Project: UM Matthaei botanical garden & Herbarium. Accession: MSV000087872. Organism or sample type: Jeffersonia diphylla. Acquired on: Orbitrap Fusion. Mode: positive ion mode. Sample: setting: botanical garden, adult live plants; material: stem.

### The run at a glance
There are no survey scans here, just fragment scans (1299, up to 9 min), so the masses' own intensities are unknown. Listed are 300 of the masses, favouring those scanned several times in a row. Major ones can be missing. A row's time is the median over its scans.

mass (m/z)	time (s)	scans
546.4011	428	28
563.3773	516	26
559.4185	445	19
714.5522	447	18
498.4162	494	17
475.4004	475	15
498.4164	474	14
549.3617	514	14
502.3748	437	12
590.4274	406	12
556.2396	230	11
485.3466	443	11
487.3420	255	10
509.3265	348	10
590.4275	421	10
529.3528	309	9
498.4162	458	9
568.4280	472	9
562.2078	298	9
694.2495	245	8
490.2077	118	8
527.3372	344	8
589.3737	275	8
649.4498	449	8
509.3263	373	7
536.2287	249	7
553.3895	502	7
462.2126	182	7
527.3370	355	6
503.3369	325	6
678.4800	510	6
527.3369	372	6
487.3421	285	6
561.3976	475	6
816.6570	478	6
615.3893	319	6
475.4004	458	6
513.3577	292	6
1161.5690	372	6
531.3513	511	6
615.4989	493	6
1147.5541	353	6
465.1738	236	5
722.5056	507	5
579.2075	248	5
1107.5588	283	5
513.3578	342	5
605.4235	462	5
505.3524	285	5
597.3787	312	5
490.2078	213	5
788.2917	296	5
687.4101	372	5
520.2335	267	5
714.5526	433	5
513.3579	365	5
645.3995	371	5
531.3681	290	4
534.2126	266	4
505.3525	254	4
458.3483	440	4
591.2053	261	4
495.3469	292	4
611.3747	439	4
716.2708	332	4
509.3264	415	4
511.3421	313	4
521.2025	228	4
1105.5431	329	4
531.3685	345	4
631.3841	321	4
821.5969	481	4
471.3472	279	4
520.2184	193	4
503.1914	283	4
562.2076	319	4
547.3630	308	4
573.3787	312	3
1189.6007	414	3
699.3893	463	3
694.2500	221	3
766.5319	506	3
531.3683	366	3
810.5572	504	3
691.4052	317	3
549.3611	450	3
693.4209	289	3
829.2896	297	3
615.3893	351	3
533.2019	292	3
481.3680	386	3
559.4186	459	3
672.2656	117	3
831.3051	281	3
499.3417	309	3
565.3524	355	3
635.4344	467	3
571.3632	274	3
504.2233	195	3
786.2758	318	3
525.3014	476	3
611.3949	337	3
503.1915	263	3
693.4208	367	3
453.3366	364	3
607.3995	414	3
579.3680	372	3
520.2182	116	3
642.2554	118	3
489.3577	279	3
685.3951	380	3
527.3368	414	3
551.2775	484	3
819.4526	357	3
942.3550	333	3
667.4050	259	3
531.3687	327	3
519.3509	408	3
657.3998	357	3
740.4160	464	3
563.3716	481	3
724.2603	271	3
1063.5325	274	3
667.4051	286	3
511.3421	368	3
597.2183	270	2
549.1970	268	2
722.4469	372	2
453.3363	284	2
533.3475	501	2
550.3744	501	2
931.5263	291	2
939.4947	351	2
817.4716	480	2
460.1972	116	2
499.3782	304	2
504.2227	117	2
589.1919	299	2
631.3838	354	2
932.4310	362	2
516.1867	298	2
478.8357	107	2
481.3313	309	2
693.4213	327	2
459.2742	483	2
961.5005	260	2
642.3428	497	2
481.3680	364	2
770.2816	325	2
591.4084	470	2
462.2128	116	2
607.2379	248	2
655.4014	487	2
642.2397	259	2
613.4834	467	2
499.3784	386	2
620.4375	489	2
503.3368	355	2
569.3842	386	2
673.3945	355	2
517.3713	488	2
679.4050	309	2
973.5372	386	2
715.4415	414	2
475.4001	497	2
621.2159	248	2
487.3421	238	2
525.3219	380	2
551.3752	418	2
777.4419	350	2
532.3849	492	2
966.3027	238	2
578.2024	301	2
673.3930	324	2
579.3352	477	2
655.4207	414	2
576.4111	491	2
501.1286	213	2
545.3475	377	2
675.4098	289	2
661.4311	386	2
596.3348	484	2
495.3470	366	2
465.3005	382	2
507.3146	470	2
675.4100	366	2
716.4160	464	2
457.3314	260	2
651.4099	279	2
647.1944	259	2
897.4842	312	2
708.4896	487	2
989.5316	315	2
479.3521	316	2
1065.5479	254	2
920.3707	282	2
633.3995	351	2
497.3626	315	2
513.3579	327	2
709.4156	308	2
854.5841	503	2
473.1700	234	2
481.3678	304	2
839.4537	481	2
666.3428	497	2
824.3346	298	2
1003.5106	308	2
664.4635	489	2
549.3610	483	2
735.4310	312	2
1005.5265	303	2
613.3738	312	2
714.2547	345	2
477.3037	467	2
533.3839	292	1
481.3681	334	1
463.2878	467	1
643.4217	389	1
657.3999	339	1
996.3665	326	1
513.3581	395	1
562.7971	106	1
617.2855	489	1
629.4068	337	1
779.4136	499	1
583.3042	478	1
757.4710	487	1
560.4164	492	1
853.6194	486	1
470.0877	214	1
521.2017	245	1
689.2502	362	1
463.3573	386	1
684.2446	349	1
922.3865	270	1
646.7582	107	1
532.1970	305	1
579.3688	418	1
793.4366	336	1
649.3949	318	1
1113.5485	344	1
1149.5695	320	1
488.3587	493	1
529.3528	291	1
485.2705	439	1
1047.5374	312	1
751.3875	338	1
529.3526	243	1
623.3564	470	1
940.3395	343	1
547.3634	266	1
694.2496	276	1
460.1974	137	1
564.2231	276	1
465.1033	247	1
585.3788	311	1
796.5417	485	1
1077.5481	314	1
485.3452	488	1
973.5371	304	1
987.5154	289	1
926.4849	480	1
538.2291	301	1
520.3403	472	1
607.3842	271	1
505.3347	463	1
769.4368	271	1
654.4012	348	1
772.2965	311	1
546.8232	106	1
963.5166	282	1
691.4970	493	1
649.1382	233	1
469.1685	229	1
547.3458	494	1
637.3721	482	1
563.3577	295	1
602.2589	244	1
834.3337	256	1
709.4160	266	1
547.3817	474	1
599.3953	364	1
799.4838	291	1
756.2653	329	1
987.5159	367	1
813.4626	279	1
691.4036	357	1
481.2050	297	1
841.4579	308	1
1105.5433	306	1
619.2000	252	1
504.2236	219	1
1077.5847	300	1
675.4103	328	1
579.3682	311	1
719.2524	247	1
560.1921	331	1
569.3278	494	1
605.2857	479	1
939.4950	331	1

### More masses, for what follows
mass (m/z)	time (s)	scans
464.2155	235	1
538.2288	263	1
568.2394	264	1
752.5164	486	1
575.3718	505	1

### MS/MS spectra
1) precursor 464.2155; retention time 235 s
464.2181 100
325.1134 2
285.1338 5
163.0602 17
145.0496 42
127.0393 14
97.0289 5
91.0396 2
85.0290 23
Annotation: [M+NH4]+ of Phenethyl sophoroside (C20H30O11); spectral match. OCC1OC(OC2C(OCCc3ccccc3)OC(CO)C(O)C2O)C(O)C(O)C1O Isomers are not excluded. Class: Organic oxygen compounds / Organooxygen compounds.
Fragment ions:
- 85.0290 C4H5O2+
- 91.0396 C3H7O3+
- 97.0289 C5H5O2+
- 127.0393 C6H7O3+
- 145.0496 C6H9O4+
- 163.0602 C6H11O5+
- 285.1338 C14H21O6+
- 325.1134 C12H21O10+
- 464.2181 precursor

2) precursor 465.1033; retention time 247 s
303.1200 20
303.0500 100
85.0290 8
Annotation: [M+H]+, C21H20O12, O=c1c(OC2OC(CO)C(O)C(O)C2O)c(-c2ccc(O)c(O)c2)oc2cc(O)cc(O)c12, Hyperoside [level 2] The spectrum does not separate it from Isoquercitroside (O=c1c(OC2OC(C(O)CO)C(O)C2O)c(-c2ccc(O)c(O)c2)oc2cc(O)cc(O)c12).
Fragment ions:
- 85.0290 C4H5O2+
- 303.0500 C15H11O7+

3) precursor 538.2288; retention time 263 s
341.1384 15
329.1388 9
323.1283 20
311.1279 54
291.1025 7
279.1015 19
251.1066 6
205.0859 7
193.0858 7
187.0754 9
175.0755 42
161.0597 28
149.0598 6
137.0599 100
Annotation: [M+NH4]+ of C26H32O11. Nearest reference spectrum Dehydrodiconiferyl alcohol 4-O-beta-D-glucopyranoside, COc1cc(C2Oc3c(OC)cc(C=CCO)cc3C2CO)ccc1OC1OC(CO)C(O)C(O)C1O; the fit is partial, so an isomer is as likely.
Fragment ions:
- 137.0599 C8H9O2+
- 149.0598 C9H9O2+
- 161.0597 C10H9O2+
- 175.0755 C11H11O2+
- 187.0754 C12H11O2+
- 193.0858 C11H13O3+
- 205.0859 C12H13O3+
- 251.1066 C17H15O2+
- 279.1015 C18H15O3+
- 291.1025 C19H15O3+
- 311.1279 C19H19O4+
- 329.1388 C19H21O5+
- 341.1384 C20H21O5+

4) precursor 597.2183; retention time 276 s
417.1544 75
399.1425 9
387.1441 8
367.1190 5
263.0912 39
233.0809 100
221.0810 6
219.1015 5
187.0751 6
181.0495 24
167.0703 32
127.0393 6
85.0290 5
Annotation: Tentatively COc1cc(C(=O)C2COC(c3cc(OC)c(OC4OC(CO)C(O)C(O)C4O)c(OC)c3)C2CO)cc(OC)c1O or a related isomer (C28H36O14, [M+H]+). (p = 0.52). Likely class: Lignan glycosides.
Fragment ions:
- 85.0290 C4H5O2+
- 127.0393 C6H7O3+
- 167.0703 C9H11O3+
- 181.0495 C9H9O4+
- 187.0751 C12H11O2+
- 219.1015 C13H15O3+
- 221.0810 C12H13O4+
- 233.0809 C13H13O4+
- 263.0912 C14H15O5+
- 387.1441 C21H23O7+
- 399.1425 C22H23O7+
- 417.1544 C22H25O8+

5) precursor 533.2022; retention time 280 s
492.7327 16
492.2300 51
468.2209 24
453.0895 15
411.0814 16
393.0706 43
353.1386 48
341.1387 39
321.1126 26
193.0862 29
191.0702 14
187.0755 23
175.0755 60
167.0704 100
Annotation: Tentatively COc1cc(C2Oc3c(OC)cc(C=CCO)cc3C2COC2OC(CO)C(O)C(O)C2O)cc(OC)c1O or a related isomer (C27H34O12, [M+H-H2O]+). (p = 0.51). Likely class: 2-arylbenzofuran flavonoids.
Fragment ions:
- 167.0704 C9H11O3+
- 175.0755 C11H11O2+
- 187.0755 C12H11O2+
- 191.0702 C11H11O3+
- 193.0862 C11H13O3+
- 321.1126 C20H17O4+
- 341.1387 C20H21O5+
- 353.1386 C21H21O5+

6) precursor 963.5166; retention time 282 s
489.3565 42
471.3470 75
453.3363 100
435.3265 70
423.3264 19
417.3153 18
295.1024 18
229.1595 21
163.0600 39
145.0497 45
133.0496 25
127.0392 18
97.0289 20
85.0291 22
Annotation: Tentatively CC1(C)CC2C3=CCC4C5(C)CCC(OC6OC(COC7OCC(O)C(O)C7O)C(O)C(O)C6OC6OC(CO)C(O)C(O)C6O)C(C)(C)C5CCC4(C)C3(C)C(O)C(O)C2(CO)C(O)C1O or a related isomer (C47H78O20, [M+H]+). (p = 0.51). Likely class: Prenol lipids.
Fragment ions:
- 85.0291 C4H5O2+
- 97.0289 C5H5O2+
- 127.0392 C6H7O3+
- 133.0496 C5H9O4+
- 145.0497 C6H9O4+
- 163.0600 C6H11O5+
- 229.1595 C16H21O+
- 295.1024 C11H19O9+
- 417.3153 C30H41O+
- 423.3264 C29H43O2+
- 435.3265 C30H43O2+
- 453.3363 C30H45O3+
- 471.3470 C30H47O4+
- 489.3565 C30H49O5+

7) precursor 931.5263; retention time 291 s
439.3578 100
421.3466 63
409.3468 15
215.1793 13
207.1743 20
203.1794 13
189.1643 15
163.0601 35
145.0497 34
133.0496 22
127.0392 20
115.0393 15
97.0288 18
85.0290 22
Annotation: Tentatively CC1(C)CCC2(CO)C(O)CC3(C)C(=CCC4C5(C)CCC(OC6OCC(O)C(O)C6OC6OC(CO)C(OC7OC(CO)C(O)C(O)C7O)C(O)C6O)C(C)(CO)C5CCC43C)C2C1 or a related isomer (C47H78O18, [M+H]+). (p = 0.52).
Fragment ions:
- 85.0290 C4H5O2+
- 97.0288 C5H5O2+
- 115.0393 C5H7O3+
- 127.0392 C6H7O3+
- 133.0496 C5H9O4+
- 145.0497 C6H9O4+
- 163.0601 C6H11O5+
- 203.1794 C15H23+
- 207.1743 C14H23O+
- 215.1793 C16H23+
- 409.3468 C29H45O+
- 421.3466 C30H45O+
- 439.3578 C30H47O2+

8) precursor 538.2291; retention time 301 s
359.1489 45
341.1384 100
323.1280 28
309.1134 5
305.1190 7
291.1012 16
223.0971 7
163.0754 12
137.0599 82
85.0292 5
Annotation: Tentatively Matairesinoside, COc1cc(CC2COC(=O)C2Cc2ccc(OC3OC(CO)C(O)C(O)C3O)c(OC)c2)ccc1O or a related isomer (C26H32O11, [M+NH4]+). (p = 0.53). Likely class: Lignan glycosides.
Fragment ions:
- 85.0292 C4H5O2+
- 137.0599 C8H9O2+
- 163.0754 C10H11O2+
- 223.0971 C12H15O4+
- 291.1012 C19H15O3+
- 341.1384 C20H21O5+
- 359.1489 C20H23O6+

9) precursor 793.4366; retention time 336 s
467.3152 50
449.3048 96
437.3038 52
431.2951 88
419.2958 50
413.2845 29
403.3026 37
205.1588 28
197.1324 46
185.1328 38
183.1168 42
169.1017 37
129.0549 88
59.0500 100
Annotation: Tentatively CC1OC(OC2CCC3(C)C(CCC4(C)C3C=CC3=C5CC(C)(C(=O)O)CCC5(CO)C(O)CC34C)C2(C)CO)C(O)C(OC2OC(CO)C(O)C(O)C2O)C1O or a related isomer (C42H66O15, [M+H-H2O]+). (p = 0.50).
Fragment ions:
- 59.0500 C3H7O+
- 129.0549 C6H9O3+
- 169.1017 C13H13+
- 183.1168 C14H15+
- 185.1328 C14H17+
- 197.1324 C15H17+
- 205.1588 C14H21O+
- 413.2845 C30H37O+
- 419.2958 C29H39O2+
- 431.2951 C30H39O2+
- 437.3038 C29H41O3+
- 449.3048 C30H41O3+
- 467.3152 C30H43O4+

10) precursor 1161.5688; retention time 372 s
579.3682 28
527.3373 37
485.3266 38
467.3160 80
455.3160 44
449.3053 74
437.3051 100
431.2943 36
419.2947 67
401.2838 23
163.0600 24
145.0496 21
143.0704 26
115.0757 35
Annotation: Tentatively CCC(C)(OC(C)=O)C(=O)OC1C(OC(C)=O)C2(CO)C(CC1(C)C)C1=CCC3C4(C)CCC(OC5OC(C(=O)O)C(O)C(OC6OCC(O)C(O)C6O)C5OC5OC(CO)C(O)C(O)C5O)C(C)(C)C4CCC3(C)C1(C)C(O)C2O or a related isomer (C56H88O25, [M+H]+). (p = 0.51). Likely class: Prenol lipids.
Fragment ions:
- 115.0757 C6H11O2+
- 143.0704 C7H11O3+
- 145.0496 C6H9O4+
- 163.0600 C6H11O5+
- 401.2838 C29H37O+
- 419.2947 C29H39O2+
- 431.2943 C30H39O2+
- 437.3051 C29H41O3+
- 449.3053 C30H41O3+
- 455.3160 C29H43O4+
- 467.3160 C30H43O4+
- 485.3266 C30H45O5+

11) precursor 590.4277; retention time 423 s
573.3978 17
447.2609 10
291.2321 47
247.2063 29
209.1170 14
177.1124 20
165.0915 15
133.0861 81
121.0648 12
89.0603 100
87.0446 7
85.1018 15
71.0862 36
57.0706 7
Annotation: Tentatively CCCCCCCCCc1ccc(OCCOCCOCCOCCOCCOCCOCCOCCO)cc1 or a related isomer (C31H56O9, [M+NH4]+). (p = 0.53). Likely class: Phenol ethers.
Fragment ions:
- 57.0706 C4H9+
- 71.0862 C5H11+
- 85.1018 C6H13+
- 87.0446 C4H7O2+
- 121.0648 C8H9O+
- 165.0915 C10H13O2+
- 209.1170 C12H17O3+
- 247.2063 C17H27O+
- 291.2321 C19H31O2+
- 447.2609 C22H39O9+
- 573.3978 C31H57O9+ (loss of NH3)
Possible structures for C31H56O9 [M+NH4]+ (probability):
- CCCCCCCCCc1ccc(OCCOCCOCCOCCOCCOCCOCCOCCO)cc1 (0.42)
- CCCCCCC(C)(C)c1ccc(OCCOCCOCCOCCOCCOCCOCCOCCO)cc1 (0.07)
- CCC(C)CCC(CC)c1ccc(OCCOCCOCCOCCOCCOCCOCCOCCO)cc1 (0.03)
- something else (0.48)

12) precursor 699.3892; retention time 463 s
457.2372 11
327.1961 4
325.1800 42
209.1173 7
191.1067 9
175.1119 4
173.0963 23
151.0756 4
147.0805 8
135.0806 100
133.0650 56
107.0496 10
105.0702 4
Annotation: Tentatively CCCCOCC(O)COc1ccc(C(C)(C)c2ccc(OCC(O)COc3ccc(C(C)(C)c4ccc(OCC5CO5)cc4)cc3)cc2)cc1 or a related isomer (C43H54O8, [M+H]+). (p = 0.52). Likely class: Benzene and substituted derivatives.
Fragment ions:
- 105.0702 C8H9+
- 107.0496 C7H7O+
- 133.0650 C9H9O+
- 135.0806 C9H11O+
- 147.0805 C10H11O+
- 151.0756 C9H11O2+
- 173.0963 C12H13O+
- 175.1119 C12H15O+
- 191.1067 C12H15O2+
- 209.1173 C12H17O3+
- 325.1800 C21H25O3+
- 327.1961 C21H27O3+
- 457.2372 C30H33O4+
Possible structures for C43H54O8 [M+H]+ (probability):
- CCCCOCC(O)COc1ccc(C(C)(C)c2ccc(OCC(O)COc3ccc(C(C)(C)c4ccc(OCC5CO5)cc4)cc3)cc2)cc1 (0.40)
- CC(C)COCC(O)COc1ccc(C(C)(C)c2ccc(OCC(O)COc3ccc(C(C)(C)c4ccc(OCC5CO5)cc4)cc3)cc2)cc1 (0.12)
- something else (0.48)

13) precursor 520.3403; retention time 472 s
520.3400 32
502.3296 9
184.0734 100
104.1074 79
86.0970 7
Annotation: Level 3: LPC 18:2 | C26H50NO7P | [M+H]+. Double-bond position and branching are not determined.
Fragment ions:
- 86.0970 C5H12N+
- 104.1074 C5H14NO+
- 184.0734 C5H15NO4P+
- 502.3296 C26H49NO6P+ (loss of H2O)
- 520.3400 precursor

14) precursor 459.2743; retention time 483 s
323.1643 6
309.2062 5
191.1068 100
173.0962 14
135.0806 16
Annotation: Likely CCCCOCCOCC(O)COc1ccc(C(C)(C)c2ccc(OCC3CO3)cc2)cc1 (C27H38O6, [M+H]+). (p = 0.71). Likely class: Benzene and substituted derivatives.
Fragment ions:
- 135.0806 C9H11O+
- 173.0962 C12H13O+
- 191.1068 C12H15O2+ from *C(C)(C)c1ccc(OCC2CO2)cc1
- 309.2062 C18H29O4+ from *C(C)(C)c1ccc(OCC(O)COCCOCCCC)cc1
Possible structures for C27H38O6 [M+H]+ (probability):
- CCCCOCCOCC(O)COc1ccc(C(C)(C)c2ccc(OCC3CO3)cc2)cc1 (0.71)
- something else (0.29)

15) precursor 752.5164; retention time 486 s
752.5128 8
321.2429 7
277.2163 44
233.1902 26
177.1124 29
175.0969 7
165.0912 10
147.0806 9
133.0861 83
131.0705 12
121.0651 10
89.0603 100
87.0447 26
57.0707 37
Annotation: Likely CC(C)(C)CC(C)(C)c1ccc(OCCOCCOCCOCCOCCOCCOCCOCCOCCOCCOCCOCCO)cc1 (C38H70O13, [M+NH4]+). (p = 0.74). Likely class: Benzene and substituted derivatives.
Fragment ions:
- 57.0707 C4H9+ from *C(C)(C)C
- 87.0447 C4H7O2+
- 89.0603 C4H9O2+ from *CCOCCO
- 121.0651 C8H9O+
- 131.0705 C6H11O3+
- 133.0861 C6H13O3+ from *CCOCCOCCO
- 147.0806 C10H11O+
- 165.0912 C10H13O2+
- 175.0969 C8H15O4+
- 177.1124 C8H17O4+ from *CCOCCOCCOCCO
- 233.1902 C16H25O+ from *CCOc1ccc(C(C)(C)CC(C)(C)C)cc1
- 277.2163 C18H29O2+ from *CCOCCOc1ccc(C(C)(C)CC(C)(C)C)cc1
- 321.2429 C20H33O3+ from *CCOCCOCCOc1ccc(C(C)(C)CC(C)(C)C)cc1
- 752.5128 precursor
Possible structures for C38H70O13 [M+NH4]+ (probability):
- CC(C)(C)CC(C)(C)c1ccc(OCCOCCOCCOCCOCCOCCOCCOCCOCCOCCOCCOCCO)cc1 (0.74)
- CCCCCCCCc1ccc(OCCOCCOCCOCCOCCOCCOCCOCCOCCOCCOCCOCCO)cc1 (0.04)
- something else (0.22)

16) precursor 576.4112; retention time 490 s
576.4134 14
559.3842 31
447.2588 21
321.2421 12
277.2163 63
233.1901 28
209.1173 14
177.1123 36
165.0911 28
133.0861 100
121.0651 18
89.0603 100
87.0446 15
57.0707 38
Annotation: [M+NH4]+ of C30H54O9; best candidate, uncertain: Anapoe-X-114, CC(C)(C)CC(C)(C)c1ccc(OCCOCCOCCOCCOCCOCCOCCOCCO)cc1. (p = 0.54).
Fragment ions:
- 57.0707 C4H9+
- 87.0446 C4H7O2+
- 89.0603 C4H9O2+
- 121.0651 C8H9O+
- 133.0861 C6H13O3+
- 165.0911 C10H13O2+
- 177.1123 C8H17O4+
- 209.1173 C12H17O3+
- 233.1901 C16H25O+
- 277.2163 C18H29O2+
- 447.2588 C22H39O9+
- 559.3842 C30H55O9+ (loss of NH3)
- 576.4134 precursor
Possible structures for C30H54O9 [M+NH4]+ (probability):
- Anapoe-X-114, CC(C)(C)CC(C)(C)c1ccc(OCCOCCOCCOCCOCCOCCOCCOCCO)cc1 (0.54)
- CCCCCCCCc1ccc(OCCOCCOCCOCCOCCOCCOCCOCCO)cc1 (0.11)
- something else (0.35)

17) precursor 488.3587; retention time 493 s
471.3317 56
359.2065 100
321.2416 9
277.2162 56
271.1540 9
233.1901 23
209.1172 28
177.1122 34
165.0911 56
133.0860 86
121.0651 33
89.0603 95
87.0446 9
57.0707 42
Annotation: Likely CC(C)(C)CC(C)(C)c1ccc(OCCOCCOCCOCCOCCOCCO)cc1 (C26H46O7, [M+NH4]+). (p = 0.78).
Fragment ions:
- 57.0707 C4H9+ from *C(C)(C)C
- 87.0446 C4H7O2+
- 121.0651 C8H9O+
- 165.0911 C10H13O2+
- 209.1172 C12H17O3+
- 233.1901 C16H25O+ from *CCOc1ccc(C(C)(C)CC(C)(C)C)cc1
- 271.1540 C14H23O5+
- 359.2065 C18H31O7+ from *c1ccc(OCCOCCOCCOCCOCCOCCO)cc1
- 471.3317 C26H47O7+ (loss of NH3)
Possible structures for C26H46O7 [M+NH4]+ (probability):
- CC(C)(C)CC(C)(C)c1ccc(OCCOCCOCCOCCOCCOCCO)cc1 (0.78)
- something else (0.22)

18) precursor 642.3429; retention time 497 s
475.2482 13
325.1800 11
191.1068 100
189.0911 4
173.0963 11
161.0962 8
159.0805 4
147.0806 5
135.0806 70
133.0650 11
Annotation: Likely CC(C)(c1ccc(OCC(O)COc2ccc(C(C)(C)c3ccc(OCC4CO4)cc3)cc2)cc1)c1ccc(OCC2CO2)cc1 (C39H44O7, [M+NH4]+). (p = 0.70). Likely class: Benzene and substituted derivatives.
Fragment ions:
- 133.0650 C9H9O+
- 135.0806 C9H11O+
- 147.0806 C10H11O+
- 159.0805 C11H11O+
- 161.0962 C11H13O+
- 173.0963 C12H13O+
- 189.0911 C12H13O2+
- 191.1068 C12H15O2+ from *C(C)(C)c1ccc(OCC2CO2)cc1
- 325.1800 C21H25O3+
- 475.2482 C30H35O5+
Possible structures for C39H44O7 [M+NH4]+ (probability):
- CC(C)(c1ccc(OCC(O)COc2ccc(C(C)(C)c3ccc(OCC4CO4)cc3)cc2)cc1)c1ccc(OCC2CO2)cc1 (0.70)
- something else (0.30)

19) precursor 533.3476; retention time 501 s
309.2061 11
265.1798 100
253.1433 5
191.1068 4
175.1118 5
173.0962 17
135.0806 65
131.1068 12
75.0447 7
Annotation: Likely CCCCOCCOCC(O)COc1ccc(C(C)(C)c2ccc(OCC(O)COCCCC)cc2)cc1 (C31H48O7, [M+H]+). (p = 0.74).
Fragment ions:
- 75.0447 C3H7O2+
- 131.1068 C7H15O2+
- 135.0806 C9H11O+
- 173.0962 C12H13O+
- 175.1118 C12H15O+
- 191.1068 C12H15O2+
- 253.1433 C14H21O4+
- 265.1798 C16H25O3+ from *C(C)(C)c1ccc(OCC(O)COCCCC)cc1
- 309.2061 C18H29O4+ from *C(C)(C)c1ccc(OCC(O)COCCOCCCC)cc1
Possible structures for C31H48O7 [M+H]+ (probability):
- CCCCOCCOCC(O)COc1ccc(C(C)(C)c2ccc(OCC(O)COCCCC)cc2)cc1 (0.74)
- something else (0.26)

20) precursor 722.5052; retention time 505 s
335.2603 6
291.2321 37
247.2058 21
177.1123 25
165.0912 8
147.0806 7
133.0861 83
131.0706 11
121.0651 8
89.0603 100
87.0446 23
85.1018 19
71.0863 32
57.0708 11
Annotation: Tentatively CCCCCCCCCc1ccc(OCCOCCOCCOCCOCCOCCOCCOCCOCCOCCOCCO)cc1 or a related isomer (C37H68O12, [M+NH4]+). (p = 0.53). Likely class: Phenol ethers.
Fragment ions:
- 57.0708 C4H9+
- 71.0863 C5H11+
- 85.1018 C6H13+
- 87.0446 C4H7O2+
- 89.0603 C4H9O2+
- 121.0651 C8H9O+
- 131.0706 C6H11O3+
- 133.0861 C6H13O3+
- 147.0806 C10H11O+
- 165.0912 C10H13O2+
- 177.1123 C8H17O4+
- 247.2058 C17H27O+
- 291.2321 C19H31O2+
Possible structures for C37H68O12 [M+NH4]+ (probability):
- CCCCCCCCCc1ccc(OCCOCCOCCOCCOCCOCCOCCOCCOCCOCCOCCO)cc1 (0.37)
- CCCCCCC(C)(C)c1ccc(OCCOCCOCCOCCOCCOCCOCCOCCOCCOCCOCCO)cc1 (0.11)
- CCC(C)CCC(CC)c1ccc(OCCOCCOCCOCCOCCOCCOCCOCCOCCOCCOCCO)cc1 (0.06)
- something else (0.46)

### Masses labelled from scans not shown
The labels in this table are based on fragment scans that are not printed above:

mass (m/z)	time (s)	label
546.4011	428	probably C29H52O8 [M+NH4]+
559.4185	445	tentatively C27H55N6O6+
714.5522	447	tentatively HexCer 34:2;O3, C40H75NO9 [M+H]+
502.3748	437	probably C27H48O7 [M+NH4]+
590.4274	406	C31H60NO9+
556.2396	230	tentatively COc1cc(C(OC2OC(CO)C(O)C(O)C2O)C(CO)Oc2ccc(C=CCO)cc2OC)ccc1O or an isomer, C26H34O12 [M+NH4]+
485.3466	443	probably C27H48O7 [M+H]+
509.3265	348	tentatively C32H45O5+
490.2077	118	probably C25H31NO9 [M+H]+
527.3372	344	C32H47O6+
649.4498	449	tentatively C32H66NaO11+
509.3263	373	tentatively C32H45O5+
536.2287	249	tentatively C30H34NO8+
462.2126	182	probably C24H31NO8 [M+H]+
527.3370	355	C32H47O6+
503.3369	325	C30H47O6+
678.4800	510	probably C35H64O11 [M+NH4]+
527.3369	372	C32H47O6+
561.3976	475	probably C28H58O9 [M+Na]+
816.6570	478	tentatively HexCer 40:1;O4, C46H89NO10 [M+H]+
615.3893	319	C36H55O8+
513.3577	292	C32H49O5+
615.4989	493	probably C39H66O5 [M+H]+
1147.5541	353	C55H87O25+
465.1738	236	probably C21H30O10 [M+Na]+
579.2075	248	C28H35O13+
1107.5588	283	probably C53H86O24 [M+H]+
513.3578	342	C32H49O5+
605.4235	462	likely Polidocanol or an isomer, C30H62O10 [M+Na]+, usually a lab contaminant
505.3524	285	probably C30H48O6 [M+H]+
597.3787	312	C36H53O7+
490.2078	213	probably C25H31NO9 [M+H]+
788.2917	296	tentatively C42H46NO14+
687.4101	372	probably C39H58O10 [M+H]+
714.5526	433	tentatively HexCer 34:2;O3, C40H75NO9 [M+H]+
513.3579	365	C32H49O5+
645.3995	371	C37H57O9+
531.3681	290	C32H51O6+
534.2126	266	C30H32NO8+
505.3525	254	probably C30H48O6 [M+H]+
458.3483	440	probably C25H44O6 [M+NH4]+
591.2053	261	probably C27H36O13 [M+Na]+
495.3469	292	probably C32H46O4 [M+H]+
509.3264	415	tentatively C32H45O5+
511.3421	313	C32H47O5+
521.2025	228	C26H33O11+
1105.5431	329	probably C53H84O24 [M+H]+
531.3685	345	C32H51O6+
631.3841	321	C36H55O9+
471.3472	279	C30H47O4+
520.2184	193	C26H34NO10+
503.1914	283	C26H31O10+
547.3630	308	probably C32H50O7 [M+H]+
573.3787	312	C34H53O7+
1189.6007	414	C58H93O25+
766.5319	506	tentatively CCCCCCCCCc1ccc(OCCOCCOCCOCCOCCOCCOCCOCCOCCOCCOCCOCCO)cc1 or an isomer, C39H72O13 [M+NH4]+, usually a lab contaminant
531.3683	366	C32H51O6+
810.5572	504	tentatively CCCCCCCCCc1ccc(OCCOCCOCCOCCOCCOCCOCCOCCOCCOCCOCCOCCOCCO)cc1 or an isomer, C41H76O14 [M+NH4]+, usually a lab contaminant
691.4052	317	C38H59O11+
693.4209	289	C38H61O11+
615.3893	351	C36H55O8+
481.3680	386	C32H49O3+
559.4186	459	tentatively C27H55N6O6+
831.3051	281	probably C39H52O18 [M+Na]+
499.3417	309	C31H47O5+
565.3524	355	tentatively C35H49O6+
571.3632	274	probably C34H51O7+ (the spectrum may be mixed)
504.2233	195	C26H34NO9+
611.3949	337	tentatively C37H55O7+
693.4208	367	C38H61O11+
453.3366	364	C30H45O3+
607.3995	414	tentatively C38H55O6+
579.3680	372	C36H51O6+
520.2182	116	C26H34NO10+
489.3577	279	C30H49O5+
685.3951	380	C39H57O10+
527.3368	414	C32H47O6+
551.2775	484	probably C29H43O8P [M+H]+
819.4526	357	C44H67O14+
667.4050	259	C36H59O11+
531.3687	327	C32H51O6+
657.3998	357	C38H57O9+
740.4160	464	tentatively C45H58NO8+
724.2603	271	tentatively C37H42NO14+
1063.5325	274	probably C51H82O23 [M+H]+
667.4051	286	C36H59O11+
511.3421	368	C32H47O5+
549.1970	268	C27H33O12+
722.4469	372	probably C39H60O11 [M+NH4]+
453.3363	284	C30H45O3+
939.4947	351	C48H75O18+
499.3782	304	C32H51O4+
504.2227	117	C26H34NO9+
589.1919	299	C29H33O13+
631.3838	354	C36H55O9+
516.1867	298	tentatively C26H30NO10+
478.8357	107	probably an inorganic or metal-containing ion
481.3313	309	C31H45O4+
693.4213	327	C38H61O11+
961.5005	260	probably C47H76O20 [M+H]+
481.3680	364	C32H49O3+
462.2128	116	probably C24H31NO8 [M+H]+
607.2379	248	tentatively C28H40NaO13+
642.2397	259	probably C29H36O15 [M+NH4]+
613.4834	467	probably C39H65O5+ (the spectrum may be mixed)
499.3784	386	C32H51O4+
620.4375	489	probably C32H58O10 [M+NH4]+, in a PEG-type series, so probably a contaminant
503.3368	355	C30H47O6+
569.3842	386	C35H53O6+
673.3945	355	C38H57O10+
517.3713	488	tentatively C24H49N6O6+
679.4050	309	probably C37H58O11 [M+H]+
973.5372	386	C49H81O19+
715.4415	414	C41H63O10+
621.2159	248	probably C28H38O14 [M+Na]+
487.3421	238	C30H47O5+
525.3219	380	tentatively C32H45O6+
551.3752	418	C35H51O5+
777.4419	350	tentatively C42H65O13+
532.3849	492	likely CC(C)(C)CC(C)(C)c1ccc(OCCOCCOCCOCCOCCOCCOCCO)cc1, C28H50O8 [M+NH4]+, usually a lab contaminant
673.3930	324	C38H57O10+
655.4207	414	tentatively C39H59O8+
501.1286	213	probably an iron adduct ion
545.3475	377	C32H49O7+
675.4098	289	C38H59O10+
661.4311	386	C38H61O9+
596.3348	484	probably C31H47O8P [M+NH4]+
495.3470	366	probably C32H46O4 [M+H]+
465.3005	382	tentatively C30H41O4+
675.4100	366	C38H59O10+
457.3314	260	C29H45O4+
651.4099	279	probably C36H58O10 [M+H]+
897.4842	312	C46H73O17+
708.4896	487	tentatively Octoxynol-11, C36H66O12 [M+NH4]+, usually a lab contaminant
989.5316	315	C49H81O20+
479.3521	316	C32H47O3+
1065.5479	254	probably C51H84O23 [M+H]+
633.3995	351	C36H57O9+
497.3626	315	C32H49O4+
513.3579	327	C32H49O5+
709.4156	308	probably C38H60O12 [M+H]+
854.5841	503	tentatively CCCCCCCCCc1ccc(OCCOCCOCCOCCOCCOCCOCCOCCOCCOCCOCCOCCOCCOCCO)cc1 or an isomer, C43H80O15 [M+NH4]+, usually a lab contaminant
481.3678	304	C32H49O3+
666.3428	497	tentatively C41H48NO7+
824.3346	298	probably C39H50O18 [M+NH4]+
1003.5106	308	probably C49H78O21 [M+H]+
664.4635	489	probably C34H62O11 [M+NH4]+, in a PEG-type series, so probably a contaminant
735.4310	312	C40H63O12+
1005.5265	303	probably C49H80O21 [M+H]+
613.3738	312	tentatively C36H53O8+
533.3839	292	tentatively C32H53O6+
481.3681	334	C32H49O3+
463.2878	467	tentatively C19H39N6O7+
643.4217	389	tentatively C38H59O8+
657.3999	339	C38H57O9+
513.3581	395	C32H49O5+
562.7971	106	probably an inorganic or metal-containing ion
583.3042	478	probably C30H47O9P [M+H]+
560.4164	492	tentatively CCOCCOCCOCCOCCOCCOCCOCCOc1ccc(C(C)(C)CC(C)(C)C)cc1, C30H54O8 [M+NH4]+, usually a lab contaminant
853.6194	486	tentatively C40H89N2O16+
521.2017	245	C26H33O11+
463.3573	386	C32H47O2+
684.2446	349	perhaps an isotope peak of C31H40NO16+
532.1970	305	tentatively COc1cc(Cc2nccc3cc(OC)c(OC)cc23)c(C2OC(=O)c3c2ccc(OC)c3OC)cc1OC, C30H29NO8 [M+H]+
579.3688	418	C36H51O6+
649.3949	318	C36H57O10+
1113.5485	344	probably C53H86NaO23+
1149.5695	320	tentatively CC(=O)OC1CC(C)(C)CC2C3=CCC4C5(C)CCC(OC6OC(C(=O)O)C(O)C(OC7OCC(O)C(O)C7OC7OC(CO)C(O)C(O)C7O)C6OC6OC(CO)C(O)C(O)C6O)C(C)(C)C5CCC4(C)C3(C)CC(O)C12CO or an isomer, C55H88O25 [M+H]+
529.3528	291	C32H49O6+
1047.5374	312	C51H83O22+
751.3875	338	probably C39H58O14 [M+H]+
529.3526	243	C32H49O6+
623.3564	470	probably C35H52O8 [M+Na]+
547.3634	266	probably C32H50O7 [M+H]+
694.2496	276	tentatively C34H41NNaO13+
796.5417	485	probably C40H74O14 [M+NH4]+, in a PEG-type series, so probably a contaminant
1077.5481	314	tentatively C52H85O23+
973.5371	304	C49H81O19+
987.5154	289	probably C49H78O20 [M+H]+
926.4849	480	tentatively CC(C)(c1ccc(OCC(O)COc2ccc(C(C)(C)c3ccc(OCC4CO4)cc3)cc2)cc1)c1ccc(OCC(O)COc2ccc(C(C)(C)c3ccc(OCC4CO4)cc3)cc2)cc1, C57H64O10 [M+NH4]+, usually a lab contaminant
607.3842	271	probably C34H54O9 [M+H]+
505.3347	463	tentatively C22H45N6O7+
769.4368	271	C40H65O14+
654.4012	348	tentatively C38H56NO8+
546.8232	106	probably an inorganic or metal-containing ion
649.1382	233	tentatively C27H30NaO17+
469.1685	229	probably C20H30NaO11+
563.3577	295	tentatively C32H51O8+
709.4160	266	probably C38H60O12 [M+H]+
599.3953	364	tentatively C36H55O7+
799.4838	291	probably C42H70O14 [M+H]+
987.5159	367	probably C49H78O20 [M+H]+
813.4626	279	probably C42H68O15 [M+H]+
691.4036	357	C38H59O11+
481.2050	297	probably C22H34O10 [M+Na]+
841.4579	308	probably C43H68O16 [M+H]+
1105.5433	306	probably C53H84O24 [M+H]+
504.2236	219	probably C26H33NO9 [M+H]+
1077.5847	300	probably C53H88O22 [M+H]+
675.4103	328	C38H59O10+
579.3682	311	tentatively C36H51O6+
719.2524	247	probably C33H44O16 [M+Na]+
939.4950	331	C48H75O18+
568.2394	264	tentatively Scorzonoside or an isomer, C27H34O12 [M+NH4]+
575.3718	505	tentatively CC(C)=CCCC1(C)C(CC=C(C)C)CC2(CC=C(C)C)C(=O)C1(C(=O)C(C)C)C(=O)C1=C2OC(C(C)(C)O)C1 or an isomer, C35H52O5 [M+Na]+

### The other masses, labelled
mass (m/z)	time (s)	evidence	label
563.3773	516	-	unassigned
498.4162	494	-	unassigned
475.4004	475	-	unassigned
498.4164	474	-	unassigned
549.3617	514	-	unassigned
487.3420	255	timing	probably [M+H-H2O]+ of the molecule that gives 505.3525 (C30H48O6)
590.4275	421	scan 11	tentatively CCCCCCCCCc1ccc(OCCOCCOCCOCCOCCOCCOCCOCCO)cc1 or an isomer, C31H56O9 [M+NH4]+, usually a lab contaminant
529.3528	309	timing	probably [M+H-H2O]+ of the molecule that gives 547.3630 (C32H50O7)
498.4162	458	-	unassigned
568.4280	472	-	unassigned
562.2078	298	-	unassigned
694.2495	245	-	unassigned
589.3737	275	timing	probably [M+H-H2O]+ of the molecule that gives 607.3842 (C34H54O9)
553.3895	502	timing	probably [M+H]+ of the molecule that gives 575.3718 (C35H52O5)
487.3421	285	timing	probably [M+H-H2O]+ of the molecule that gives 505.3524 (C30H48O6)
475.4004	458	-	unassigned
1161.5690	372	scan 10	tentatively CCC(C)(OC(C)=O)C(=O)OC1C(OC(C)=O)C2(CO)C(CC1(C)C)C1=CCC3C4(C)CCC(OC5OC(C(=O)O)C(O)C(OC6OCC(O)C(O)C6O)C5OC5OC(CO)C(O)C(O)C5O)C(C)(C)C4CCC3(C)C1(C)C(O)C2O or an isomer, C56H88O25 [M+H]+
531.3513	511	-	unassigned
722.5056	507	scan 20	tentatively CCCCCCCCCc1ccc(OCCOCCOCCOCCOCCOCCOCCOCCOCCOCCOCCO)cc1 or an isomer, C37H68O12 [M+NH4]+, usually a lab contaminant
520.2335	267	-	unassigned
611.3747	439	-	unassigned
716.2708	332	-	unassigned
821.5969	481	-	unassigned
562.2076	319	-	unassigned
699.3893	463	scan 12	tentatively CCCCOCC(O)COc1ccc(C(C)(C)c2ccc(OCC(O)COc3ccc(C(C)(C)c4ccc(OCC5CO5)cc4)cc3)cc2)cc1 or an isomer, C43H54O8 [M+H]+
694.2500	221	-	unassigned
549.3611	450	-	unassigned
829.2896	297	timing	probably [M+Na]+ of the molecule that gives 824.3346 (C39H50O18)
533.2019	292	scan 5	tentatively COc1cc(C2Oc3c(OC)cc(C=CCO)cc3C2COC2OC(CO)C(O)C(O)C2O)cc(OC)c1O or an isomer, C27H34O12 [M+H-H2O]+
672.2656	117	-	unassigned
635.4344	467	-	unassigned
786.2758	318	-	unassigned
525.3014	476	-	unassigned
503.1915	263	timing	probably [M+H-H2O]+ of the molecule that gives 538.2288 (C26H32O11)
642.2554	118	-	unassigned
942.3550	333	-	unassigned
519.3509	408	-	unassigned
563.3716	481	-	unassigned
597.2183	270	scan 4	tentatively COc1cc(C(=O)C2COC(c3cc(OC)c(OC4OC(CO)C(O)C(O)C4O)c(OC)c3)C2CO)cc(OC)c1O or an isomer, C28H36O14 [M+H]+
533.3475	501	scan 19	likely CCCCOCCOCC(O)COc1ccc(C(C)(C)c2ccc(OCC(O)COCCCC)cc2)cc1, C31H48O7 [M+H]+, usually a lab contaminant
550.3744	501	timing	probably [M+NH4]+ of the molecule that gives 533.3475 (C31H48O7), usually a lab contaminant
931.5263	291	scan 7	tentatively CC1(C)CCC2(CO)C(O)CC3(C)C(=CCC4C5(C)CCC(OC6OCC(O)C(O)C6OC6OC(CO)C(OC7OC(CO)C(O)C(O)C7O)C(O)C6O)C(C)(CO)C5CCC43C)C2C1 or an isomer, C47H78O18 [M+H]+
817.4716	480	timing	probably [M+K]+ of the molecule that gives 796.5417 (C40H74O14), in a PEG-type series, so probably a contaminant
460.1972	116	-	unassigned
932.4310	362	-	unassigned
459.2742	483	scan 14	likely CCCCOCCOCC(O)COc1ccc(C(C)(C)c2ccc(OCC3CO3)cc2)cc1, C27H38O6 [M+H]+, usually a lab contaminant
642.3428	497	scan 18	likely CC(C)(c1ccc(OCC(O)COc2ccc(C(C)(C)c3ccc(OCC4CO4)cc3)cc2)cc1)c1ccc(OCC2CO2)cc1, C39H44O7 [M+NH4]+, usually a lab contaminant
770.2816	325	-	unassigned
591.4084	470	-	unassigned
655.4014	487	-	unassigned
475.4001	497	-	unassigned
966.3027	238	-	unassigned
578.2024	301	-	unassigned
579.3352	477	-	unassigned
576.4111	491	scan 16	tentatively Anapoe-X-114, C30H54O9 [M+NH4]+, usually a lab contaminant
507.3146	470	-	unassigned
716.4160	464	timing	probably [M+NH4]+ of the molecule that gives 699.3893 (C43H54O8)
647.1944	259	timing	probably [M+Na]+ of the molecule that gives 642.2397 (C29H36O15)
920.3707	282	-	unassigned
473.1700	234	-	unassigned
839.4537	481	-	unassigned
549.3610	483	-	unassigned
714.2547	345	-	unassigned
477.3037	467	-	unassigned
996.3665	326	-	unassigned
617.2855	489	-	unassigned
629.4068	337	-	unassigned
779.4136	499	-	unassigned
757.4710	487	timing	probably [M+Na]+ of the molecule that gives 752.5164 (C38H70O13), usually a lab contaminant
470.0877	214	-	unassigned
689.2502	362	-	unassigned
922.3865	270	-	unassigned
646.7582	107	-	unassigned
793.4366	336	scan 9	tentatively CC1OC(OC2CCC3(C)C(CCC4(C)C3C=CC3=C5CC(C)(C(=O)O)CCC5(CO)C(O)CC34C)C2(C)CO)C(O)C(OC2OC(CO)C(O)C(O)C2O)C1O or an isomer, C42H66O15 [M+H-H2O]+
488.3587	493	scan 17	likely CC(C)(C)CC(C)(C)c1ccc(OCCOCCOCCOCCOCCOCCO)cc1, C26H46O7 [M+NH4]+, usually a lab contaminant
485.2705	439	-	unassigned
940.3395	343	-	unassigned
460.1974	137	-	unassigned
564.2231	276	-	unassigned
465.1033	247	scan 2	putatively Hyperoside or an isomer, C21H20O12 [M+H]+
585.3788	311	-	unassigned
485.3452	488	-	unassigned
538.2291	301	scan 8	tentatively Matairesinoside or an isomer, C26H32O11 [M+NH4]+
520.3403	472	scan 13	LPC 18:2, C26H50NO7P [M+H]+
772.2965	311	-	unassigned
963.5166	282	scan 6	tentatively CC1(C)CC2C3=CCC4C5(C)CCC(OC6OC(COC7OCC(O)C(O)C7O)C(O)C(O)C6OC6OC(CO)C(O)C(O)C6O)C(C)(C)C5CCC4(C)C3(C)C(O)C(O)C2(CO)C(O)C1O or an isomer, C47H78O20 [M+H]+
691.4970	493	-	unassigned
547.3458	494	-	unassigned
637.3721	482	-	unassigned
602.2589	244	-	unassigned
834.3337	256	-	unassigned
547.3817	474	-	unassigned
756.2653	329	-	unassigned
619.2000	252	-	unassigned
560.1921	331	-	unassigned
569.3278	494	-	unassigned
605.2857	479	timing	probably [M+Na]+ of the molecule that gives 583.3042 (C30H47O9P)
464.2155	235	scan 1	putatively Phenethyl sophoroside or an isomer, C20H30O11 [M+NH4]+
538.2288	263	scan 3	tentatively Dehydrodiconiferyl alcohol 4-O-beta-D-glucopyranoside or an isomer, C26H32O11 [M+NH4]+
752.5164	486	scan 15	likely CC(C)(C)CC(C)(C)c1ccc(OCCOCCOCCOCCOCCOCCOCCOCCOCCOCCOCCOCCO)cc1, C38H70O13 [M+NH4]+, usually a lab contaminant

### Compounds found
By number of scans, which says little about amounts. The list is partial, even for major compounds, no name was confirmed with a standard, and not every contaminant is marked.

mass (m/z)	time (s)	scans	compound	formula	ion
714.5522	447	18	tentatively HexCer 34:2;O3	C40H75NO9	[M+H]+
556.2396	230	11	tentatively COc1cc(C(OC2OC(CO)C(O)C(O)C2O)C(CO)Oc2ccc(C=CCO)cc2OC)ccc1O or an isomer	C26H34O12	[M+NH4]+
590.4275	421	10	tentatively CCCCCCCCCc1ccc(OCCOCCOCCOCCOCCOCCOCCOCCO)cc1 or an isomer, usually a lab contaminant	C31H56O9	[M+NH4]+
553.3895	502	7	tentatively CC(C)=CCCC1(C)C(CC=C(C)C)CC2(CC=C(C)C)C(=O)C1(C(=O)C(C)C)C(=O)C1=C2OC(C(C)(C)O)C1 or an isomer	C35H52O5	probably [M+H]+
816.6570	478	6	tentatively HexCer 40:1;O4	C46H89NO10	[M+H]+
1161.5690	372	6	tentatively CCC(C)(OC(C)=O)C(=O)OC1C(OC(C)=O)C2(CO)C(CC1(C)C)C1=CCC3C4(C)CCC(OC5OC(C(=O)O)C(O)C(OC6OCC(O)C(O)C6O)C5OC5OC(CO)C(O)C(O)C5O)C(C)(C)C4CCC3(C)C1(C)C(O)C2O or an isomer	C56H88O25	[M+H]+
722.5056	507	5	tentatively CCCCCCCCCc1ccc(OCCOCCOCCOCCOCCOCCOCCOCCOCCOCCOCCO)cc1 or an isomer, usually a lab contaminant	C37H68O12	[M+NH4]+
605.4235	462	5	likely Polidocanol or an isomer, usually a lab contaminant	C30H62O10	[M+Na]+
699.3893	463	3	tentatively CCCCOCC(O)COc1ccc(C(C)(C)c2ccc(OCC(O)COc3ccc(C(C)(C)c4ccc(OCC5CO5)cc4)cc3)cc2)cc1 or an isomer	C43H54O8	[M+H]+
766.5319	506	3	tentatively CCCCCCCCCc1ccc(OCCOCCOCCOCCOCCOCCOCCOCCOCCOCCOCCOCCO)cc1 or an isomer, usually a lab contaminant	C39H72O13	[M+NH4]+
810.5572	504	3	tentatively CCCCCCCCCc1ccc(OCCOCCOCCOCCOCCOCCOCCOCCOCCOCCOCCOCCOCCO)cc1 or an isomer, usually a lab contaminant	C41H76O14	[M+NH4]+
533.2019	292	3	tentatively COc1cc(C2Oc3c(OC)cc(C=CCO)cc3C2COC2OC(CO)C(O)C(O)C2O)cc(OC)c1O or an isomer	C27H34O12	[M+H-H2O]+
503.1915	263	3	tentatively Dehydrodiconiferyl alcohol 4-O-beta-D-glucopyranoside or an isomer	C26H32O11	probably [M+H-H2O]+
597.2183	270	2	tentatively COc1cc(C(=O)C2COC(c3cc(OC)c(OC4OC(CO)C(O)C(O)C4O)c(OC)c3)C2CO)cc(OC)c1O or an isomer	C28H36O14	[M+H]+
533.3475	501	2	likely CCCCOCCOCC(O)COc1ccc(C(C)(C)c2ccc(OCC(O)COCCCC)cc2)cc1, usually a lab contaminant	C31H48O7	[M+H]+
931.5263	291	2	tentatively CC1(C)CCC2(CO)C(O)CC3(C)C(=CCC4C5(C)CCC(OC6OCC(O)C(O)C6OC6OC(CO)C(OC7OC(CO)C(O)C(O)C7O)C(O)C6O)C(C)(CO)C5CCC43C)C2C1 or an isomer	C47H78O18	[M+H]+
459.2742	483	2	likely CCCCOCCOCC(O)COc1ccc(C(C)(C)c2ccc(OCC3CO3)cc2)cc1, usually a lab contaminant	C27H38O6	[M+H]+
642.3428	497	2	likely CC(C)(c1ccc(OCC(O)COc2ccc(C(C)(C)c3ccc(OCC4CO4)cc3)cc2)cc1)c1ccc(OCC2CO2)cc1, usually a lab contaminant	C39H44O7	[M+NH4]+
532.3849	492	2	likely CC(C)(C)CC(C)(C)c1ccc(OCCOCCOCCOCCOCCOCCOCCO)cc1, usually a lab contaminant	C28H50O8	[M+NH4]+
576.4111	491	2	tentatively Anapoe-X-114, usually a lab contaminant	C30H54O9	[M+NH4]+
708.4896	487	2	tentatively Octoxynol-11, usually a lab contaminant	C36H66O12	[M+NH4]+
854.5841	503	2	tentatively CCCCCCCCCc1ccc(OCCOCCOCCOCCOCCOCCOCCOCCOCCOCCOCCOCCOCCOCCO)cc1 or an isomer, usually a lab contaminant	C43H80O15	[M+NH4]+
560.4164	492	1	tentatively CCOCCOCCOCCOCCOCCOCCOCCOc1ccc(C(C)(C)CC(C)(C)C)cc1, usually a lab contaminant	C30H54O8	[M+NH4]+
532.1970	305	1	tentatively COc1cc(Cc2nccc3cc(OC)c(OC)cc23)c(C2OC(=O)c3c2ccc(OC)c3OC)cc1OC	C30H29NO8	[M+H]+
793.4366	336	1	tentatively CC1OC(OC2CCC3(C)C(CCC4(C)C3C=CC3=C5CC(C)(C(=O)O)CCC5(CO)C(O)CC34C)C2(C)CO)C(O)C(OC2OC(CO)C(O)C(O)C2O)C1O or an isomer	C42H66O15	[M+H-H2O]+
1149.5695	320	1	tentatively CC(=O)OC1CC(C)(C)CC2C3=CCC4C5(C)CCC(OC6OC(C(=O)O)C(O)C(OC7OCC(O)C(O)C7OC7OC(CO)C(O)C(O)C7O)C6OC6OC(CO)C(O)C(O)C6O)C(C)(C)C5CCC4(C)C3(C)CC(O)C12CO or an isomer	C55H88O25	[M+H]+
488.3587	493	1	likely CC(C)(C)CC(C)(C)c1ccc(OCCOCCOCCOCCOCCOCCO)cc1, usually a lab contaminant	C26H46O7	[M+NH4]+
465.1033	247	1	putatively Hyperoside or an isomer	C21H20O12	[M+H]+
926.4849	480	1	tentatively CC(C)(c1ccc(OCC(O)COc2ccc(C(C)(C)c3ccc(OCC4CO4)cc3)cc2)cc1)c1ccc(OCC(O)COc2ccc(C(C)(C)c3ccc(OCC4CO4)cc3)cc2)cc1, usually a lab contaminant	C57H64O10	[M+NH4]+
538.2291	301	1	tentatively Matairesinoside or an isomer	C26H32O11	[M+NH4]+
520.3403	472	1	LPC 18:2	C26H50NO7P	[M+H]+
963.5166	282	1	tentatively CC1(C)CC2C3=CCC4C5(C)CCC(OC6OC(COC7OCC(O)C(O)C7O)C(O)C(O)C6OC6OC(CO)C(O)C(O)C6O)C(C)(C)C5CCC4(C)C3(C)C(O)C(O)C2(CO)C(O)C1O or an isomer	C47H78O20	[M+H]+
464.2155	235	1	putatively Phenethyl sophoroside or an isomer	C20H30O11	[M+NH4]+
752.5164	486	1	likely CC(C)(C)CC(C)(C)c1ccc(OCCOCCOCCOCCOCCOCCOCCOCCOCCOCCOCCOCCO)cc1, usually a lab contaminant	C38H70O13	[M+NH4]+
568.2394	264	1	tentatively Scorzonoside or an isomer	C27H34O12	[M+NH4]+